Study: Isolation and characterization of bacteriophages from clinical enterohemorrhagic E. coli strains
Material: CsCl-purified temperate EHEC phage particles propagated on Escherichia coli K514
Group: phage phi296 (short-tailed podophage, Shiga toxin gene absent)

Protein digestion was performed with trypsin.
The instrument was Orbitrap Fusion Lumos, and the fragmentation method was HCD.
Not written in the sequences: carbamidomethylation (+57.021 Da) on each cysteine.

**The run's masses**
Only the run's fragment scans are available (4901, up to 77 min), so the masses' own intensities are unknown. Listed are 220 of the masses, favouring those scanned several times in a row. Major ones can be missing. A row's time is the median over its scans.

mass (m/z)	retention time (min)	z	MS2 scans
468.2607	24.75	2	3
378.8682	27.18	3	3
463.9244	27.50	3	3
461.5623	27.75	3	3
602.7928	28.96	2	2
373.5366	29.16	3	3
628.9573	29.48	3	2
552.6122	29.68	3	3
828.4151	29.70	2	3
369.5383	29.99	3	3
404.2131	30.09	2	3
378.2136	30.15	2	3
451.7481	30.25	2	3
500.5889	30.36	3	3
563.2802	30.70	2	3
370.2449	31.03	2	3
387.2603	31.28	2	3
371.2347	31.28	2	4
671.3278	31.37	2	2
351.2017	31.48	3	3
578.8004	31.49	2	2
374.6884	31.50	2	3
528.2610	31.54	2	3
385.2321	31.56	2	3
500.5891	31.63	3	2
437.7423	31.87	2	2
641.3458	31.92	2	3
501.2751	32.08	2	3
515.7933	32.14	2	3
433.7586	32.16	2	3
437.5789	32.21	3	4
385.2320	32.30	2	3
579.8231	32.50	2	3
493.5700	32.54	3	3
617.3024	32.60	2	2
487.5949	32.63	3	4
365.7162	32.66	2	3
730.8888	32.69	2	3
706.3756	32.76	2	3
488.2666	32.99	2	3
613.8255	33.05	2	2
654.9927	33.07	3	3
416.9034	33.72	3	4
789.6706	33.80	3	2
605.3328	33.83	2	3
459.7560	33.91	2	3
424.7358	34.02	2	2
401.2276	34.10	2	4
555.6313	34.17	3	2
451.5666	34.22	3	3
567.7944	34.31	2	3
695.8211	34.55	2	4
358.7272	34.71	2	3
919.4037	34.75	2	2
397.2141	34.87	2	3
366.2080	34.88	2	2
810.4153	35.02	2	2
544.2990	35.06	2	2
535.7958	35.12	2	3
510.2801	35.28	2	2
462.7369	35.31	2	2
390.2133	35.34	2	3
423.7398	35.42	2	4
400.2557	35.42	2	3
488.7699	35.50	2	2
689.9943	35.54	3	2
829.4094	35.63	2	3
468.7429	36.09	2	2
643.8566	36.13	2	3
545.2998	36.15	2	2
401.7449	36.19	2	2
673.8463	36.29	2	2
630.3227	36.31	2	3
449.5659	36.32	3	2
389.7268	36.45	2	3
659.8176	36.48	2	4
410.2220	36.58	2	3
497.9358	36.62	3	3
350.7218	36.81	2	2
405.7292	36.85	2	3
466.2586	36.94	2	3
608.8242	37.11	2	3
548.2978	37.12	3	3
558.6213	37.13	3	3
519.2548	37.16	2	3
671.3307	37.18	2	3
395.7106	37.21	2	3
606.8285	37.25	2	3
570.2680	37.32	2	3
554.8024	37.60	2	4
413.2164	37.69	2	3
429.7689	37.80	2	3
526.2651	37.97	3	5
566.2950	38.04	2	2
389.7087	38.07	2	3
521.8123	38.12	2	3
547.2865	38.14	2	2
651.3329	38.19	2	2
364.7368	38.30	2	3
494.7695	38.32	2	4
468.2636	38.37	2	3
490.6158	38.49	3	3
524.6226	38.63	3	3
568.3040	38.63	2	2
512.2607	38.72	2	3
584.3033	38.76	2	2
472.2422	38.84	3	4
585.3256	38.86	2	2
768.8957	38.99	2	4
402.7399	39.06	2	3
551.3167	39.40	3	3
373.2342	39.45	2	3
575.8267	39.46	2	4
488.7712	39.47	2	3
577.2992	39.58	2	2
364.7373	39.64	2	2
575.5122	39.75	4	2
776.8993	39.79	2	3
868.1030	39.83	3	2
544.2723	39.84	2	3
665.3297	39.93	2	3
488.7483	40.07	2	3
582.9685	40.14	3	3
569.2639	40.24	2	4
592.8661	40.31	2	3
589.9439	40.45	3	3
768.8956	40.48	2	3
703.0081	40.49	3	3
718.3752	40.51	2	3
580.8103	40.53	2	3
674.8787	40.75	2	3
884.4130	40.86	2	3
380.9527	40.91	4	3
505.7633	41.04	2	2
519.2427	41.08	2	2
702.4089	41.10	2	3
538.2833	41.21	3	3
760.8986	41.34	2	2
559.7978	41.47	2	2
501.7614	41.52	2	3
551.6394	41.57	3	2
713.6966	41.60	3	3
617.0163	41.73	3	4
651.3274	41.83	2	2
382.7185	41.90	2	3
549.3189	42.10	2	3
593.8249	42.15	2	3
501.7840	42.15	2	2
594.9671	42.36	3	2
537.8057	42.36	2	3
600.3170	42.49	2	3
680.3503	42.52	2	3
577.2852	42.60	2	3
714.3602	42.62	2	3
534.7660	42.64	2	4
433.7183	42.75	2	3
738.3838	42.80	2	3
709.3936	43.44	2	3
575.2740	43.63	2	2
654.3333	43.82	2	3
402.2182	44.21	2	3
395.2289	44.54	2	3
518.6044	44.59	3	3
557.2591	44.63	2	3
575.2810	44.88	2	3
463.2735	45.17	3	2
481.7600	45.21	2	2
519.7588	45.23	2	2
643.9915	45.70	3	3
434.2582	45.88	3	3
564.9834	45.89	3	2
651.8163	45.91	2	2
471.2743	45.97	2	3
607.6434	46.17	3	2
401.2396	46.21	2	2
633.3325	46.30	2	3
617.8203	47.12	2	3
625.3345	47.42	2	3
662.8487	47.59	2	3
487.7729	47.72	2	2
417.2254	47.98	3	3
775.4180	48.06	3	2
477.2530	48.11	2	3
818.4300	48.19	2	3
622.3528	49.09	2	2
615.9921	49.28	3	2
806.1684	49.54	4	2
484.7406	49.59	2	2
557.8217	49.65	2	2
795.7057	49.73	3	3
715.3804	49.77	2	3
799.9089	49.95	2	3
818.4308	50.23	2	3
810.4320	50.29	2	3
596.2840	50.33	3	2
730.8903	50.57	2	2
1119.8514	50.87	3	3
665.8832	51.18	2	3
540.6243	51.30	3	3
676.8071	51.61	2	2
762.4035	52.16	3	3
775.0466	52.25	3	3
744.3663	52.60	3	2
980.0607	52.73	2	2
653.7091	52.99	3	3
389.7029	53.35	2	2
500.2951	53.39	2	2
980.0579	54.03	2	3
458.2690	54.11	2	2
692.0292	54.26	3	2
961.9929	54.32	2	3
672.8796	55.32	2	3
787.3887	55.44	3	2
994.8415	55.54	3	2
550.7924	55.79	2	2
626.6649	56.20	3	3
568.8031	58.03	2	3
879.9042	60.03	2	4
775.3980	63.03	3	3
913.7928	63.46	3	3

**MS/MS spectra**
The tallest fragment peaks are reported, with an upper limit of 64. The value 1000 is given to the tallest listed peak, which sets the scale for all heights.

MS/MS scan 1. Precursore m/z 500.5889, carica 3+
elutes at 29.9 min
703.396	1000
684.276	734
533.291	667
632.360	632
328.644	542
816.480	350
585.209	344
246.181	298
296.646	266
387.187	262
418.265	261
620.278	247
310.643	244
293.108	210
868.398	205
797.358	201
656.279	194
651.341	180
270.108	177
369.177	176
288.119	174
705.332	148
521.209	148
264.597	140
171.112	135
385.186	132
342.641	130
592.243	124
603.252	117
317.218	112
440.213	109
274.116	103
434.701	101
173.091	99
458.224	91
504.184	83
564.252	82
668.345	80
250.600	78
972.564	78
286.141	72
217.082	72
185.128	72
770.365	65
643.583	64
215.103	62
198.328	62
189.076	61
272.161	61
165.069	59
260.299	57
Suggested sequence: M[+15.9949]QDHGVIAVDTAVK (prob. 98%)
What each peak is:
703.396	1000 (y7)
684.276	734 (b6)
533.291	667 (y5)
632.360	632 (y6)
328.644	542 (n/a)
816.480	350 (y8)
585.209	344 (b5)
246.181	298 (y2)
296.646	266 (n/a)
387.187	262 (int AVDT)
418.265	261 (y4)
620.278	247 (b6-CH4SO)
310.643	244 (n/a)
293.108	210 (b5²⁺)
868.398	205 (b8)
797.358	201 (b7)
656.279	194 (a6)
651.341	180 (n/a)
270.108	177 (int DTA-H2O)
369.177	176 (n/a)
288.119	174 (int DTA)
705.332	148 (n/a)
521.209	148 (b5-CH4SO)
264.597	140 (b4²⁺)
171.112	135 (int AV)
385.186	132 (n/a)
342.641	130 (b6²⁺)
592.243	124 (n/a)
603.252	117 (n/a)
317.218	112 (y3)
440.213	109 (n/a)
274.116	103 (n/a)
434.701	101 (b8²⁺)
173.091	99 (int TA)
458.224	91 (n/a)
504.184	83 (n/a)
564.252	82 (n/a)
668.345	80 (y13-NH3²⁺)
250.600	78 (n/a)
972.564	78 (y10)
286.141	72 (int AVD)
217.082	72 (int DT)
185.128	72 (int IA)
770.365	65 (n/a)
643.583	64 (n/a)
215.103	62 (int VD)
198.328	62 (n/a)
189.076	61 (n/a)
272.161	61 (int TAV)
165.069	59 (n/a)
260.299	57 (n/a)

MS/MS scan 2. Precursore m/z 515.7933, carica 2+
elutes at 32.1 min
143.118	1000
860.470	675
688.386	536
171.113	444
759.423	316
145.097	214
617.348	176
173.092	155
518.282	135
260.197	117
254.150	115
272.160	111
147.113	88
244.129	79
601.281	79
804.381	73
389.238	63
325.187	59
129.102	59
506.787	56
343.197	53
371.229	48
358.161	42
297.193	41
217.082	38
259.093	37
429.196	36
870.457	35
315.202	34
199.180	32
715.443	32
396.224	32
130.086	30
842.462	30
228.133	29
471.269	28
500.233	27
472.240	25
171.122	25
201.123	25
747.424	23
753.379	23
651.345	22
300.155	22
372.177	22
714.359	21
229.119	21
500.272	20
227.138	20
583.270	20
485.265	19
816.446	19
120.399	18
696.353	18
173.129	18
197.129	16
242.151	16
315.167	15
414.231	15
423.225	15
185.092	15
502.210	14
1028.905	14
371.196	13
Suggested sequence: AVTAAVEELK (prob. 99%)
What each peak is:
143.118	1000 (a2)
860.470	675 (y8)
688.386	536 (y6)
171.113	444 (b2)
759.423	316 (y7)
145.097	214 (int TA-CO)
617.348	176 (y5)
173.092	155 (int TA)
518.282	135 (y4)
260.197	117 (y2)
254.150	115 (b3-H2O)
272.160	111 (b3)
147.113	88 (y1)
244.129	79 (int TAA)
601.281	79 (n/a)
804.381	73 (n/a)
389.238	63 (y3)
325.187	59 (b4-H2O)
129.102	59 (y1-H2O)
506.787	56 (p-H2O²⁺)
343.197	53 (b4)
371.229	48 (y3-H2O)
358.161	42 (int VEE)
297.193	41 (n/a)
217.082	38 (n/a)
259.093	37 (int EE)
429.196	36 (int AVEE)
870.457	35 (n/a)
315.202	34 (a4)
199.180	32 (n/a)
715.443	32 (n/a)
396.224	32 (b5-H2O)
130.086	30 (y1-NH3)
842.462	30 (y8-H2O)
228.133	29 (n/a)
471.269	28 (y9-H2O²⁺)
500.233	27 (n/a)
472.240	25 (n/a)
171.122	25 (n/a)
201.123	25 (int VT)
747.424	23 (n/a)
753.379	23 (b8-H2O)
651.345	22 (n/a)
300.155	22 (int AVE)
372.177	22 (int EEL)
714.359	21 (n/a)
229.119	21 (int VE)
500.272	20 (y4-H2O)
227.138	20 (n/a)
583.270	20 (n/a)
485.265	19 (n/a)
816.446	19 (n/a)
120.399	18 (n/a)
696.353	18 (n/a)
173.129	18 (int VT-CO)
197.129	16 (n/a)
242.151	16 (int AAV)
315.167	15 (n/a)
414.231	15 (b5)
423.225	15 (n/a)
185.092	15 (n/a)
502.210	14 (n/a)
1028.905	14 (n/a)
371.196	13 (n/a)

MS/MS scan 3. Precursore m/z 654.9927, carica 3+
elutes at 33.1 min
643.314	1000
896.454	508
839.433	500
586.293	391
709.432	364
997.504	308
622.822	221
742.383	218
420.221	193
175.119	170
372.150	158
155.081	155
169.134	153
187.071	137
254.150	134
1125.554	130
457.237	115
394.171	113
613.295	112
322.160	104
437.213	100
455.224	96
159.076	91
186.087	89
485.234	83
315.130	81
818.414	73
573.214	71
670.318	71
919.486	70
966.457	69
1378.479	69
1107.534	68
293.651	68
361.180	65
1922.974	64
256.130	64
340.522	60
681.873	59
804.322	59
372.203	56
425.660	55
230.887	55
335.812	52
Suggested sequence: GEQGIQGPAGATGPVGPQGER (prob. 99%)
What each peak is:
643.314	1000 (y6)
896.454	508 (y9)
839.433	500 (y8)
586.293	391 (y5)
709.432	364 (n/a)
997.504	308 (y10)
622.822	221 (n/a)
742.383	218 (y7)
420.221	193 (y8²⁺)
175.119	170 (y1)
372.150	158 (b4)
155.081	155 (int GP)
169.134	153 (n/a)
187.071	137 (b2)
254.150	134 (int GPV)
1125.554	130 (y12)
457.237	115 (a5)
394.171	113 (n/a)
613.295	112 (b6)
322.160	104 (y6²⁺)
437.213	100 (n/a)
455.224	96 (int PAGATG)
159.076	91 (a2)
186.087	89 (int QG)
485.234	83 (b5)
315.130	81 (b3)
818.414	73 (n/a)
573.214	71 (n/a)
670.318	71 (b7)
919.486	70 (n/a)
966.457	69 (b11)
1378.479	69 (n/a)
1107.534	68 (n/a)
293.651	68 (y5²⁺)
361.180	65 (y3)
1922.974	64 (n/a)
256.130	64 (int TGP)
340.522	60 (n/a)
681.873	59 (n/a)
804.322	59 (n/a)
372.203	56 (n/a)
425.660	55 (n/a)
230.887	55 (n/a)
335.812	52 (n/a)

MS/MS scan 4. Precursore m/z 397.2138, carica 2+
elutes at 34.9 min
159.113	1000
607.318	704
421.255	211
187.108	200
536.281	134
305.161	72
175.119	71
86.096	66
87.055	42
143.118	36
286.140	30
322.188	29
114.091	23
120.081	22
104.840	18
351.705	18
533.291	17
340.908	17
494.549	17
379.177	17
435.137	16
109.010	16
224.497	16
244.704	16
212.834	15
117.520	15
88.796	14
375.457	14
Suggested sequence: SVADVFR (prob. 95%)
What each peak is:
159.113	1000 (a2)
607.318	704 (y5)
421.255	211 (y3)
187.108	200 (b2)
536.281	134 (y4)
305.161	72 (y2-NH3)
175.119	71 (y1)
86.096	66 (n/a)
87.055	42 (n/a)
143.118	36 (n/a)
286.140	30 (int VAD)
322.188	29 (y2)
114.091	23 (n/a)
120.081	22 (immonium F)
104.840	18 (n/a)
351.705	18 (n/a)
533.291	17 (n/a)
340.908	17 (n/a)
494.549	17 (n/a)
379.177	17 (n/a)
435.137	16 (n/a)
109.010	16 (n/a)
224.497	16 (n/a)
244.704	16 (n/a)
212.834	15 (n/a)
117.520	15 (n/a)
88.796	14 (n/a)
375.457	14 (n/a)

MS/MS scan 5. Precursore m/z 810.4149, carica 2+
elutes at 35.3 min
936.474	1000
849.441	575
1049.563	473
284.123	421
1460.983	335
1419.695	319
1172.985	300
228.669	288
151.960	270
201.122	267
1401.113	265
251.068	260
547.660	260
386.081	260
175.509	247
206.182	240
Suggested sequence: TVSPDALSGTSASAVTR (prob. 90%)
What each peak is:
936.474	1000 (y10)
849.441	575 (y9)
1049.563	473 (y11)
284.123	421 (int PDA)
1460.983	335 (n/a)
1419.695	319 (y15)
1172.985	300 (n/a)
228.669	288 (n/a)
151.960	270 (n/a)
201.122	267 (b2)
1401.113	265 (n/a)
251.068	260 (n/a)
547.660	260 (n/a)
386.081	260 (n/a)
175.509	247 (n/a)
206.182	240 (n/a)

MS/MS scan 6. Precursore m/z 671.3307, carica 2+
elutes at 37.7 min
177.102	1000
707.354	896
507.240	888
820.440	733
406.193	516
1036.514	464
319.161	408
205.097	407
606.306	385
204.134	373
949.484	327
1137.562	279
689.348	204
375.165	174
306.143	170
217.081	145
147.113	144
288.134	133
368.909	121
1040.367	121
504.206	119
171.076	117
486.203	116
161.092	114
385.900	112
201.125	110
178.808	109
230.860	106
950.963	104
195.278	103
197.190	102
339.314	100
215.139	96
Suggested sequence: GFTSEITVTSN[+0.9840]GK (prob. 99%)
What each peak is:
177.102	1000 (a2)
707.354	896 (y7)
507.240	888 (y5)
820.440	733 (y8)
406.193	516 (y4)
1036.514	464 (y10)
319.161	408 (y3)
205.097	407 (b2)
606.306	385 (y6)
204.134	373 (y2)
949.484	327 (y9)
1137.562	279 (y11)
689.348	204 (y7-H2O)
375.165	174 (b4-H2O)
306.143	170 (b3)
217.081	145 (int SE)
147.113	144 (y1)
288.134	133 (b3-H2O)
368.909	121 (n/a)
1040.367	121 (n/a)
504.206	119 (b5-H2O)
171.076	117 (n/a)
486.203	116 (n/a)
161.092	114 (n/a)
385.900	112 (n/a)
201.125	110 (int TV)
178.808	109 (n/a)
230.860	106 (n/a)
950.963	104 (n/a)
195.278	103 (n/a)
197.190	102 (n/a)
339.314	100 (n/a)
215.139	96 (int IT)

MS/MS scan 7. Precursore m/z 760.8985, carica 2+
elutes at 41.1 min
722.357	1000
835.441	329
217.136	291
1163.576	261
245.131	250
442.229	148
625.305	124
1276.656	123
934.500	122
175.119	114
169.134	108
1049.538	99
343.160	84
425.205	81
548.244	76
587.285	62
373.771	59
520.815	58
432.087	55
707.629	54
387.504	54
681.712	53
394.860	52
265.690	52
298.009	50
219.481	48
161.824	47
Suggested sequence: IMINDVLPPTHDR (prob. 99%)
What each peak is:
722.357	1000 (y6)
835.441	329 (y7)
217.136	291 (a2)
1163.576	261 (y10)
245.131	250 (b2)
442.229	148 (int INDV)
625.305	124 (y5)
1276.656	123 (y11)
934.500	122 (y8)
175.119	114 (y1)
169.134	108 (n/a)
1049.538	99 (y9)
343.160	84 (int IND)
425.205	81 (n/a)
548.244	76 (int PPTHD)
587.285	62 (b5)
373.771	59 (n/a)
520.815	58 (n/a)
432.087	55 (n/a)
707.629	54 (n/a)
387.504	54 (n/a)
681.712	53 (n/a)
394.860	52 (n/a)
265.690	52 (n/a)
298.009	50 (n/a)
219.481	48 (n/a)
161.824	47 (n/a)

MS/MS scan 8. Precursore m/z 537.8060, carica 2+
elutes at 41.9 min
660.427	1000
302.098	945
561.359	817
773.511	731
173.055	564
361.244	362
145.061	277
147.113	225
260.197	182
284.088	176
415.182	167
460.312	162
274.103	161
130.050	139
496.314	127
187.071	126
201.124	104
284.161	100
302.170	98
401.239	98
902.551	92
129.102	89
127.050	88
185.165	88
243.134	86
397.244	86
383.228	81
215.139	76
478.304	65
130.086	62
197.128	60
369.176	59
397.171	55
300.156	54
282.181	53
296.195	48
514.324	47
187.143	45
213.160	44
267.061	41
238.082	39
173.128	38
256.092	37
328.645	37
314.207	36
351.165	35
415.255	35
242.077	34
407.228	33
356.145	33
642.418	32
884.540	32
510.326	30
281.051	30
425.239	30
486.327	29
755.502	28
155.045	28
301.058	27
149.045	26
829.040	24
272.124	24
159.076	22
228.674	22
Suggested sequence: DGELVTVTIK (prob. 99%)
What each peak is:
660.427	1000 (y6)
302.098	945 (b3)
561.359	817 (y5)
773.511	731 (y7)
173.055	564 (b2)
361.244	362 (y3)
145.061	277 (a2)
147.113	225 (y1)
260.197	182 (y2)
284.088	176 (b3-H2O)
415.182	167 (b4)
460.312	162 (y4)
274.103	161 (a3)
130.050	139 (n/a)
496.314	127 (n/a)
187.071	126 (int GE)
201.124	104 (int VT)
284.161	100 (int TVT-H2O)
302.170	98 (int TVT)
401.239	98 (int VTVT)
902.551	92 (y8)
129.102	89 (y1-H2O)
127.050	88 (n/a)
185.165	88 (int LV-CO)
243.134	86 (int EL)
397.244	86 (n/a)
383.228	81 (n/a)
215.139	76 (int TI)
478.304	65 (n/a)
130.086	62 (y1-NH3)
197.128	60 (int TI-H2O)
369.176	59 (n/a)
397.171	55 (b4-H2O)
300.156	54 (int GEL)
282.181	53 (n/a)
296.195	48 (int LVT-H2O)
514.324	47 (n/a)
187.143	45 (int TI-CO)
213.160	44 (int LV)
267.061	41 (n/a)
238.082	39 (n/a)
173.128	38 (int VT-CO)
256.092	37 (n/a)
328.645	37 (n/a)
314.207	36 (int LVT)
351.165	35 (n/a)
415.255	35 (int TVTI)
242.077	34 (n/a)
407.228	33 (n/a)
356.145	33 (n/a)
642.418	32 (y6-H2O)
884.540	32 (y8-H2O)
510.326	30 (n/a)
281.051	30 (n/a)
425.239	30 (n/a)
486.327	29 (n/a)
755.502	28 (y7-H2O)
155.045	28 (b2-H2O)
301.058	27 (n/a)
149.045	26 (n/a)
829.040	24 (n/a)
272.124	24 (n/a)
159.076	22 (int GE-CO)
228.674	22 (n/a)

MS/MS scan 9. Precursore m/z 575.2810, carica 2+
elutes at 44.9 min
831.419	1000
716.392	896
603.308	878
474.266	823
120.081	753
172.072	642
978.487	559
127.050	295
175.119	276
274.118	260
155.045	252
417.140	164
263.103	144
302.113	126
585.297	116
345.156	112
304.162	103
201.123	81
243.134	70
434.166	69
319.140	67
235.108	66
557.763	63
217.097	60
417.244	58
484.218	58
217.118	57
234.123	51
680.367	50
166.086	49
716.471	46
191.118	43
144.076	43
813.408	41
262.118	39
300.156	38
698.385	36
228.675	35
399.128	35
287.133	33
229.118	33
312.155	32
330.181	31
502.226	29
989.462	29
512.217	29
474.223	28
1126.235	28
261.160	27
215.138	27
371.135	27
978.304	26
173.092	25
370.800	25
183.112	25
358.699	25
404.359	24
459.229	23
Suggested sequence: GNFDLEGLER (prob. 99%)
What each peak is:
831.419	1000 (y7)
716.392	896 (y6)
603.308	878 (y5)
474.266	823 (y4)
120.081	753 (immonium F)
172.072	642 (b2)
978.487	559 (y8)
127.050	295 (n/a)
175.119	276 (y1)
274.118	260 (n/a)
155.045	252 (b2-NH3)
417.140	164 (b4-NH3)
263.103	144 (int FD)
302.113	126 (b3-NH3)
585.297	116 (y5-H2O)
345.156	112 (n/a)
304.162	103 (y2)
201.123	81 (int DL-CO)
243.134	70 (int LE)
434.166	69 (b4)
319.140	67 (b3)
235.108	66 (int FD-CO)
557.763	63 (n/a)
217.097	60 (n/a)
417.244	58 (y3)
484.218	58 (n/a)
217.118	57 (n/a)
234.123	51 (int NF-CO)
680.367	50 (n/a)
166.086	49 (n/a)
716.471	46 (n/a)
191.118	43 (n/a)
144.076	43 (a2)
813.408	41 (y7-H2O)
262.118	39 (int NF)
300.156	38 (int LEG)
698.385	36 (y6-H2O)
228.675	35 (n/a)
399.128	35 (n/a)
287.133	33 (y2-NH3)
229.118	33 (int DL)
312.155	32 (n/a)
330.181	31 (n/a)
502.226	29 (n/a)
989.462	29 (n/a)
512.217	29 (n/a)
474.223	28 (n/a)
1126.235	28 (n/a)
261.160	27 (n/a)
215.138	27 (int LE-CO)
371.135	27 (n/a)
978.304	26 (n/a)
173.092	25 (n/a)
370.800	25 (n/a)
183.112	25 (n/a)
358.699	25 (y6²⁺)
404.359	24 (n/a)
459.229	23 (n/a)

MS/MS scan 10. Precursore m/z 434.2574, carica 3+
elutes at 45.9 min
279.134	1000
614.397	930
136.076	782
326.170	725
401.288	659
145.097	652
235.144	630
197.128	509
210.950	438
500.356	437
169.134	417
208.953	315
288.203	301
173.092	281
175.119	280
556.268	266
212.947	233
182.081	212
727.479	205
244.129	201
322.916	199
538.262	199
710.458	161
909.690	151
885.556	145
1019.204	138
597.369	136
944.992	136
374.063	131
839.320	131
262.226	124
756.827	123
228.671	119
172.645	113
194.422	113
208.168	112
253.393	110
Suggested sequence: TAAATGTLNVLLR (prob. 99%)
What each peak is:
279.134	1000 (n/a)
614.397	930 (y5)
136.076	782 (n/a)
326.170	725 (n/a)
401.288	659 (y3)
145.097	652 (a2)
235.144	630 (n/a)
197.128	509 (n/a)
210.950	438 (n/a)
500.356	437 (y4)
169.134	417 (n/a)
208.953	315 (n/a)
288.203	301 (y2)
173.092	281 (b2)
175.119	280 (y1)
556.268	266 (b7-H2O)
212.947	233 (n/a)
182.081	212 (n/a)
727.479	205 (y6)
244.129	201 (b3)
322.916	199 (n/a)
538.262	199 (n/a)
710.458	161 (y6-NH3)
909.690	151 (n/a)
885.556	145 (y8)
1019.204	138 (n/a)
597.369	136 (y5-NH3)
944.992	136 (n/a)
374.063	131 (n/a)
839.320	131 (n/a)
262.226	124 (n/a)
756.827	123 (n/a)
228.671	119 (n/a)
172.645	113 (n/a)
194.422	113 (n/a)
208.168	112 (n/a)
253.393	110 (n/a)

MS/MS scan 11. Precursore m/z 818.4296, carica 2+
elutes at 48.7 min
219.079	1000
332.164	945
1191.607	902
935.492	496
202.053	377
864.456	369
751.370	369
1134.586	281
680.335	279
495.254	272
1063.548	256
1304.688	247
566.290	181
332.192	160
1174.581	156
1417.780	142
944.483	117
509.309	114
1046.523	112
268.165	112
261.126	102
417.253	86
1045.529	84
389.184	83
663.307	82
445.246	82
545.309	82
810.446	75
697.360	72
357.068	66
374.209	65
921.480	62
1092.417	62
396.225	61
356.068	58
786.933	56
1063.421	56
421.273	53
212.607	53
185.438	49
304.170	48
Suggested sequence: AM[+15.9949]LLGAQALANAYGQK (prob. 99%)
What each peak is:
219.079	1000 (b2)
332.164	945 (b3)
1191.607	902 (y12)
935.492	496 (y9)
202.053	377 (n/a)
864.456	369 (y8)
751.370	369 (y7)
1134.586	281 (y11)
680.335	279 (y6)
495.254	272 (y4)
1063.548	256 (y10)
1304.688	247 (n/a)
566.290	181 (y5)
332.192	160 (y3)
1174.581	156 (y12-NH3)
1417.780	142 (y14)
944.483	117 (n/a)
509.309	114 (b6-CH4SO)
1046.523	112 (y10-NH3)
268.165	112 (b3-CH4SO)
261.126	102 (int M[+15.9949]L)
417.253	86 (a4)
1045.529	84 (n/a)
389.184	83 (n/a)
663.307	82 (y6-NH3)
445.246	82 (b4)
545.309	82 (n/a)
810.446	75 (n/a)
697.360	72 (n/a)
357.068	66 (n/a)
374.209	65 (int M[+15.9949]LL)
921.480	62 (n/a)
1092.417	62 (n/a)
396.225	61 (n/a)
356.068	58 (n/a)
786.933	56 (n/a)
1063.421	56 (n/a)
421.273	53 (n/a)
212.607	53 (n/a)
185.438	49 (n/a)
304.170	48 (a3)

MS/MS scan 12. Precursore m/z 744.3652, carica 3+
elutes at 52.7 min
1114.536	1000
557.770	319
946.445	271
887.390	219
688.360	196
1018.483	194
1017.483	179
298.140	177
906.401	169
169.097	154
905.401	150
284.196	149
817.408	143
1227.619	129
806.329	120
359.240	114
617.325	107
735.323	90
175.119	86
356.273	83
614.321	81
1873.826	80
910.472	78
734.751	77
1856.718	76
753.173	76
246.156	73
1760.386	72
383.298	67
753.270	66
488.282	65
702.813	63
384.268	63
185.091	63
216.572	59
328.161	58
Suggested sequence: ETYGPGSNVVLPAEEAEELAR (prob. 99%)
What each peak is:
1114.536	1000 (y10)
557.770	319 (y10²⁺)
946.445	271 (y8)
887.390	219 (b9-H2O)
688.360	196 (y6)
1018.483	194 (y9 M+1)
1017.483	179 (y9)
298.140	177 (int PAE)
906.401	169 (b9 M+1)
169.097	154 (int PA)
905.401	150 (b9)
284.196	149 (n/a)
817.408	143 (y7)
1227.619	129 (y11)
806.329	120 (b8)
359.240	114 (y3)
617.325	107 (y5)
735.323	90 (n/a)
175.119	86 (y1)
356.273	83 (n/a)
614.321	81 (y11²⁺)
1873.826	80 (n/a)
910.472	78 (y18-H2O²⁺)
734.751	77 (n/a)
1856.718	76 (n/a)
753.173	76 (n/a)
246.156	73 (y2)
1760.386	72 (n/a)
383.298	67 (n/a)
753.270	66 (n/a)
488.282	65 (y4)
702.813	63 (n/a)
384.268	63 (n/a)
185.091	63 (n/a)
216.572	59 (n/a)
328.161	58 (n/a)

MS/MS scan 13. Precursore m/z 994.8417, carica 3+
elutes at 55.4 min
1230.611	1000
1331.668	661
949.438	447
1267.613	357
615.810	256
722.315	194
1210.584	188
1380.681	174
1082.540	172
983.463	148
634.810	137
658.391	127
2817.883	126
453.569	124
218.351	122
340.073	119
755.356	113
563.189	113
Suggested sequence: DKPEDAVLDVQGIATVTPAIVQACTQDK (prob. 90%)
What each peak is:
1230.611	1000 (y11)
1331.668	661 (y12)
949.438	447 (y8)
1267.613	357 (b12)
615.810	256 (y11²⁺)
722.315	194 (y6)
1210.584	188 (b11)
1380.681	174 (b13)
1082.540	172 (b10)
983.463	148 (b9)
634.810	137 (n/a)
658.391	127 (n/a)
2817.883	126 (n/a)
453.569	124 (n/a)
218.351	122 (n/a)
340.073	119 (n/a)
755.356	113 (b7)
563.189	113 (n/a)

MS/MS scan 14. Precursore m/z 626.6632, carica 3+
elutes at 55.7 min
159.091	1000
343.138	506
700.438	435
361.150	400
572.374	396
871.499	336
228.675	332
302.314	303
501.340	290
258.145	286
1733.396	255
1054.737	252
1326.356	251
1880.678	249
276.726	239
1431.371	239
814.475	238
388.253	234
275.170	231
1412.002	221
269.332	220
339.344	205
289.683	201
Suggested sequence: SSWVLEYAAGNGAALLQK (prob. 90%)
What each peak is:
159.091	1000 (immonium W)
343.138	506 (b3-H2O)
700.438	435 (y7)
361.150	400 (b3)
572.374	396 (y5)
871.499	336 (y9)
228.675	332 (n/a)
302.314	303 (n/a)
501.340	290 (y4)
258.145	286 (y2-NH3)
1733.396	255 (n/a)
1054.737	252 (n/a)
1326.356	251 (n/a)
1880.678	249 (n/a)
276.726	239 (n/a)
1431.371	239 (n/a)
814.475	238 (y8)
388.253	234 (y3)
275.170	231 (y2)
1412.002	221 (n/a)
269.332	220 (n/a)
339.344	205 (n/a)
289.683	201 (n/a)

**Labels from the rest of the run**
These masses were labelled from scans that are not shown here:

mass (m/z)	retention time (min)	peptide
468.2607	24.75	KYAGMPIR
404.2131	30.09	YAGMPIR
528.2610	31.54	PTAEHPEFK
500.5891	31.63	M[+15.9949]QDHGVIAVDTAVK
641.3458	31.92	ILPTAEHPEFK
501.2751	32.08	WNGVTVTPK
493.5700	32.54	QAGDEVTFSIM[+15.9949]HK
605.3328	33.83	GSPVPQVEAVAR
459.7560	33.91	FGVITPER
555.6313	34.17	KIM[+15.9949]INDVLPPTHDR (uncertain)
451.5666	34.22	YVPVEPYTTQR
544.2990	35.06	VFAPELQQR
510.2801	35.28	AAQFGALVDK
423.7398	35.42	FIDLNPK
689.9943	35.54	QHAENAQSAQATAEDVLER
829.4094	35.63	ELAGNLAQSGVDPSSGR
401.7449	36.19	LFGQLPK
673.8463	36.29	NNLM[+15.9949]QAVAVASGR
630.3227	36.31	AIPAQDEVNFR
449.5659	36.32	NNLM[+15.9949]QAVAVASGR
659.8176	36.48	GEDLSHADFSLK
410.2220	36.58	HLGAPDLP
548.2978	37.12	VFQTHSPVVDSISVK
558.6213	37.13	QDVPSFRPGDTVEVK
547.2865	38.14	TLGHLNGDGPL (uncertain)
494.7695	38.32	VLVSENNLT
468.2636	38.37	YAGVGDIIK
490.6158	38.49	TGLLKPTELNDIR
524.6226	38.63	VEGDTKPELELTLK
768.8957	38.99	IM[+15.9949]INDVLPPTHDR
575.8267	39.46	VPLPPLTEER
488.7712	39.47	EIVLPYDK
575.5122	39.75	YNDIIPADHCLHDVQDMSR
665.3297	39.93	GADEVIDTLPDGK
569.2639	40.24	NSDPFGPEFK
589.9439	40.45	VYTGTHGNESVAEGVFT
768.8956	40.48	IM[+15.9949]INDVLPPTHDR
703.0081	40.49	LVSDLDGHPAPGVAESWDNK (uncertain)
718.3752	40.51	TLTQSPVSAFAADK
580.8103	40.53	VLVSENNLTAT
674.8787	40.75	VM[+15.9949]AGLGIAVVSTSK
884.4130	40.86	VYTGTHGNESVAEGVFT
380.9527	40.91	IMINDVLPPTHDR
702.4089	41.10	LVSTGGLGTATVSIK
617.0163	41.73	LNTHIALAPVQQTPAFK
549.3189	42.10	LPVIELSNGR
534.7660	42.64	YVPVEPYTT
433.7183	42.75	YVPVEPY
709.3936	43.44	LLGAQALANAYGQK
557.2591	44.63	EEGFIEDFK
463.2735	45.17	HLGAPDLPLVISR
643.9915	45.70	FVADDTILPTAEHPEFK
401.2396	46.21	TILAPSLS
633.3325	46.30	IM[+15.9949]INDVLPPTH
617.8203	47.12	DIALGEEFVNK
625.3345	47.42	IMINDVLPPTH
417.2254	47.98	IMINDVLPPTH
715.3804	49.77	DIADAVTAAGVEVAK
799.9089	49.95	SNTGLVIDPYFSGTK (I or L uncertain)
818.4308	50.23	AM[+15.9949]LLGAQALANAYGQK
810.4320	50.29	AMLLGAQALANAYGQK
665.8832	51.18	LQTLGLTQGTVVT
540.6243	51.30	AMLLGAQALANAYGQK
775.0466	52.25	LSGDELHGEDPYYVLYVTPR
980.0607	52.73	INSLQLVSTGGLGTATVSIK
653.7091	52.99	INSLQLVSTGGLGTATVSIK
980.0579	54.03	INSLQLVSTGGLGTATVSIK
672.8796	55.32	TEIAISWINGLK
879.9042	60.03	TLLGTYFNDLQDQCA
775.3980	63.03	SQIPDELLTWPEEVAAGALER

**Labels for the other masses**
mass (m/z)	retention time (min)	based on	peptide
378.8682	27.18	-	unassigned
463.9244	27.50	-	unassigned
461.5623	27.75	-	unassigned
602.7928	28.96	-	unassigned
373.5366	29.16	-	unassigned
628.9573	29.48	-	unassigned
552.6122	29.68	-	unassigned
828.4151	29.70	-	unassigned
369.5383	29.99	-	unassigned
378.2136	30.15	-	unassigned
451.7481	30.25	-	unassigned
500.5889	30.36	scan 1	M[+15.9949]QDHGVIAVDTAVK
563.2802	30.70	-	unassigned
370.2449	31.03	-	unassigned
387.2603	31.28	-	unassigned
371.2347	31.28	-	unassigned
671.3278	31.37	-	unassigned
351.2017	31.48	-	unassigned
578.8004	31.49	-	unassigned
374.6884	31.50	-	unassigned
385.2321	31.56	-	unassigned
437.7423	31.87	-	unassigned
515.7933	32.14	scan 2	AVTAAVEELK
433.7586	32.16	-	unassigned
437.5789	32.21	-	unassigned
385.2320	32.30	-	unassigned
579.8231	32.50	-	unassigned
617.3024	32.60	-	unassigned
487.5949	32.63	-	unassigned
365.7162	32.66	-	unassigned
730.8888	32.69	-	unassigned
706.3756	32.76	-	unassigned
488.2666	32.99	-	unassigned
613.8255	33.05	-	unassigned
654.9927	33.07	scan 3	GEQGIQGPAGATGPVGPQGER
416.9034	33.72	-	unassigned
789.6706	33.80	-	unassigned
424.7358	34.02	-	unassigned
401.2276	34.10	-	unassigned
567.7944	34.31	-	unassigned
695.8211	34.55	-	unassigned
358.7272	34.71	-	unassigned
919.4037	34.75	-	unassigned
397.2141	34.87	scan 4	SVADVFR
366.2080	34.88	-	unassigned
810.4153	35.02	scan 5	TVSPDALSGTSASAVTR
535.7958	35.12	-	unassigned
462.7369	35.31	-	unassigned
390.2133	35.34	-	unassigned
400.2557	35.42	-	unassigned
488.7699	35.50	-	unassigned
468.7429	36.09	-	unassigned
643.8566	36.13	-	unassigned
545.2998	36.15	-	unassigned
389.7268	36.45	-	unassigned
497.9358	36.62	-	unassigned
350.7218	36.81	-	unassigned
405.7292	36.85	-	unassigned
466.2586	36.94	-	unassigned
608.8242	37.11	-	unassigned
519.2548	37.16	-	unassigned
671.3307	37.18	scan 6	GFTSEITVTSN[+0.9840]GK
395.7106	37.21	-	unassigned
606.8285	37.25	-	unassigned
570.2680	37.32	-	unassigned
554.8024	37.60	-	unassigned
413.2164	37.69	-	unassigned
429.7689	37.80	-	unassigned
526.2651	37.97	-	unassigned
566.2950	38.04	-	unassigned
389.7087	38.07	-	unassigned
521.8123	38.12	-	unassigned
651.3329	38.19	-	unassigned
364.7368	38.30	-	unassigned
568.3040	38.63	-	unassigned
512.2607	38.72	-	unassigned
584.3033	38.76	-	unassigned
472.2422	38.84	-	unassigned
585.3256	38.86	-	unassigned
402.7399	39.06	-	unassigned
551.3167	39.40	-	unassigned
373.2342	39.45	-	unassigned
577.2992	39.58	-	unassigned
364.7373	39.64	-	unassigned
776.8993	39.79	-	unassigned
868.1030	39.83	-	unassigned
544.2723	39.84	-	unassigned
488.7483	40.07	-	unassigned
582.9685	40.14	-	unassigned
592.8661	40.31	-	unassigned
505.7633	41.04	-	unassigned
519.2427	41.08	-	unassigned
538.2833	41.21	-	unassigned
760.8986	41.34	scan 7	IMINDVLPPTHDR
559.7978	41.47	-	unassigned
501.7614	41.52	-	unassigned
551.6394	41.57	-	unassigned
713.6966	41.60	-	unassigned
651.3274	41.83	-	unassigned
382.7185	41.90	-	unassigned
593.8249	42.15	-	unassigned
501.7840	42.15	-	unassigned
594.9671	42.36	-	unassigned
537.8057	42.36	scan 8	DGELVTVTIK
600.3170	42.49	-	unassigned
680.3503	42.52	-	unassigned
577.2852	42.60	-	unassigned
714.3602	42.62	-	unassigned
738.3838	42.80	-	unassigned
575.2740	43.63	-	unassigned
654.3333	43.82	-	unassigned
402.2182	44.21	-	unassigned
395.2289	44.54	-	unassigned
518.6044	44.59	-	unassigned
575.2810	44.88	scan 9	GNFDLEGLER
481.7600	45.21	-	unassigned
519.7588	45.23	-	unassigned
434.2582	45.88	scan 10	TAAATGTLNVLLR
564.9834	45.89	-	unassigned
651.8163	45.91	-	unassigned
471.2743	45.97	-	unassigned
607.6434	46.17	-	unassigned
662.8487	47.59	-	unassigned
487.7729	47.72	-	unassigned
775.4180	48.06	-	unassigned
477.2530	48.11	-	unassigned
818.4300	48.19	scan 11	AM[+15.9949]LLGAQALANAYGQK
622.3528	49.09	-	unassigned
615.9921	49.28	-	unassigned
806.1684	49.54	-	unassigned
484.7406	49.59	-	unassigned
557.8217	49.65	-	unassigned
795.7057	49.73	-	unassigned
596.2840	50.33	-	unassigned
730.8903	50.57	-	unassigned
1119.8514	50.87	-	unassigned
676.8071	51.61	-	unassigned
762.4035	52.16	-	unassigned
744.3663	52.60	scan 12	ETYGPGSNVVLPAEEAEELAR
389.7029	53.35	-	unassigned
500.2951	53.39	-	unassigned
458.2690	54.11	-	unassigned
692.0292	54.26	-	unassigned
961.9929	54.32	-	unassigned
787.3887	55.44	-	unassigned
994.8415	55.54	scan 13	DKPEDAVLDVQGIATVTPAIVQACTQDK
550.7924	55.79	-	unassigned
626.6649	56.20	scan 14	SSWVLEYAAGNGAALLQK
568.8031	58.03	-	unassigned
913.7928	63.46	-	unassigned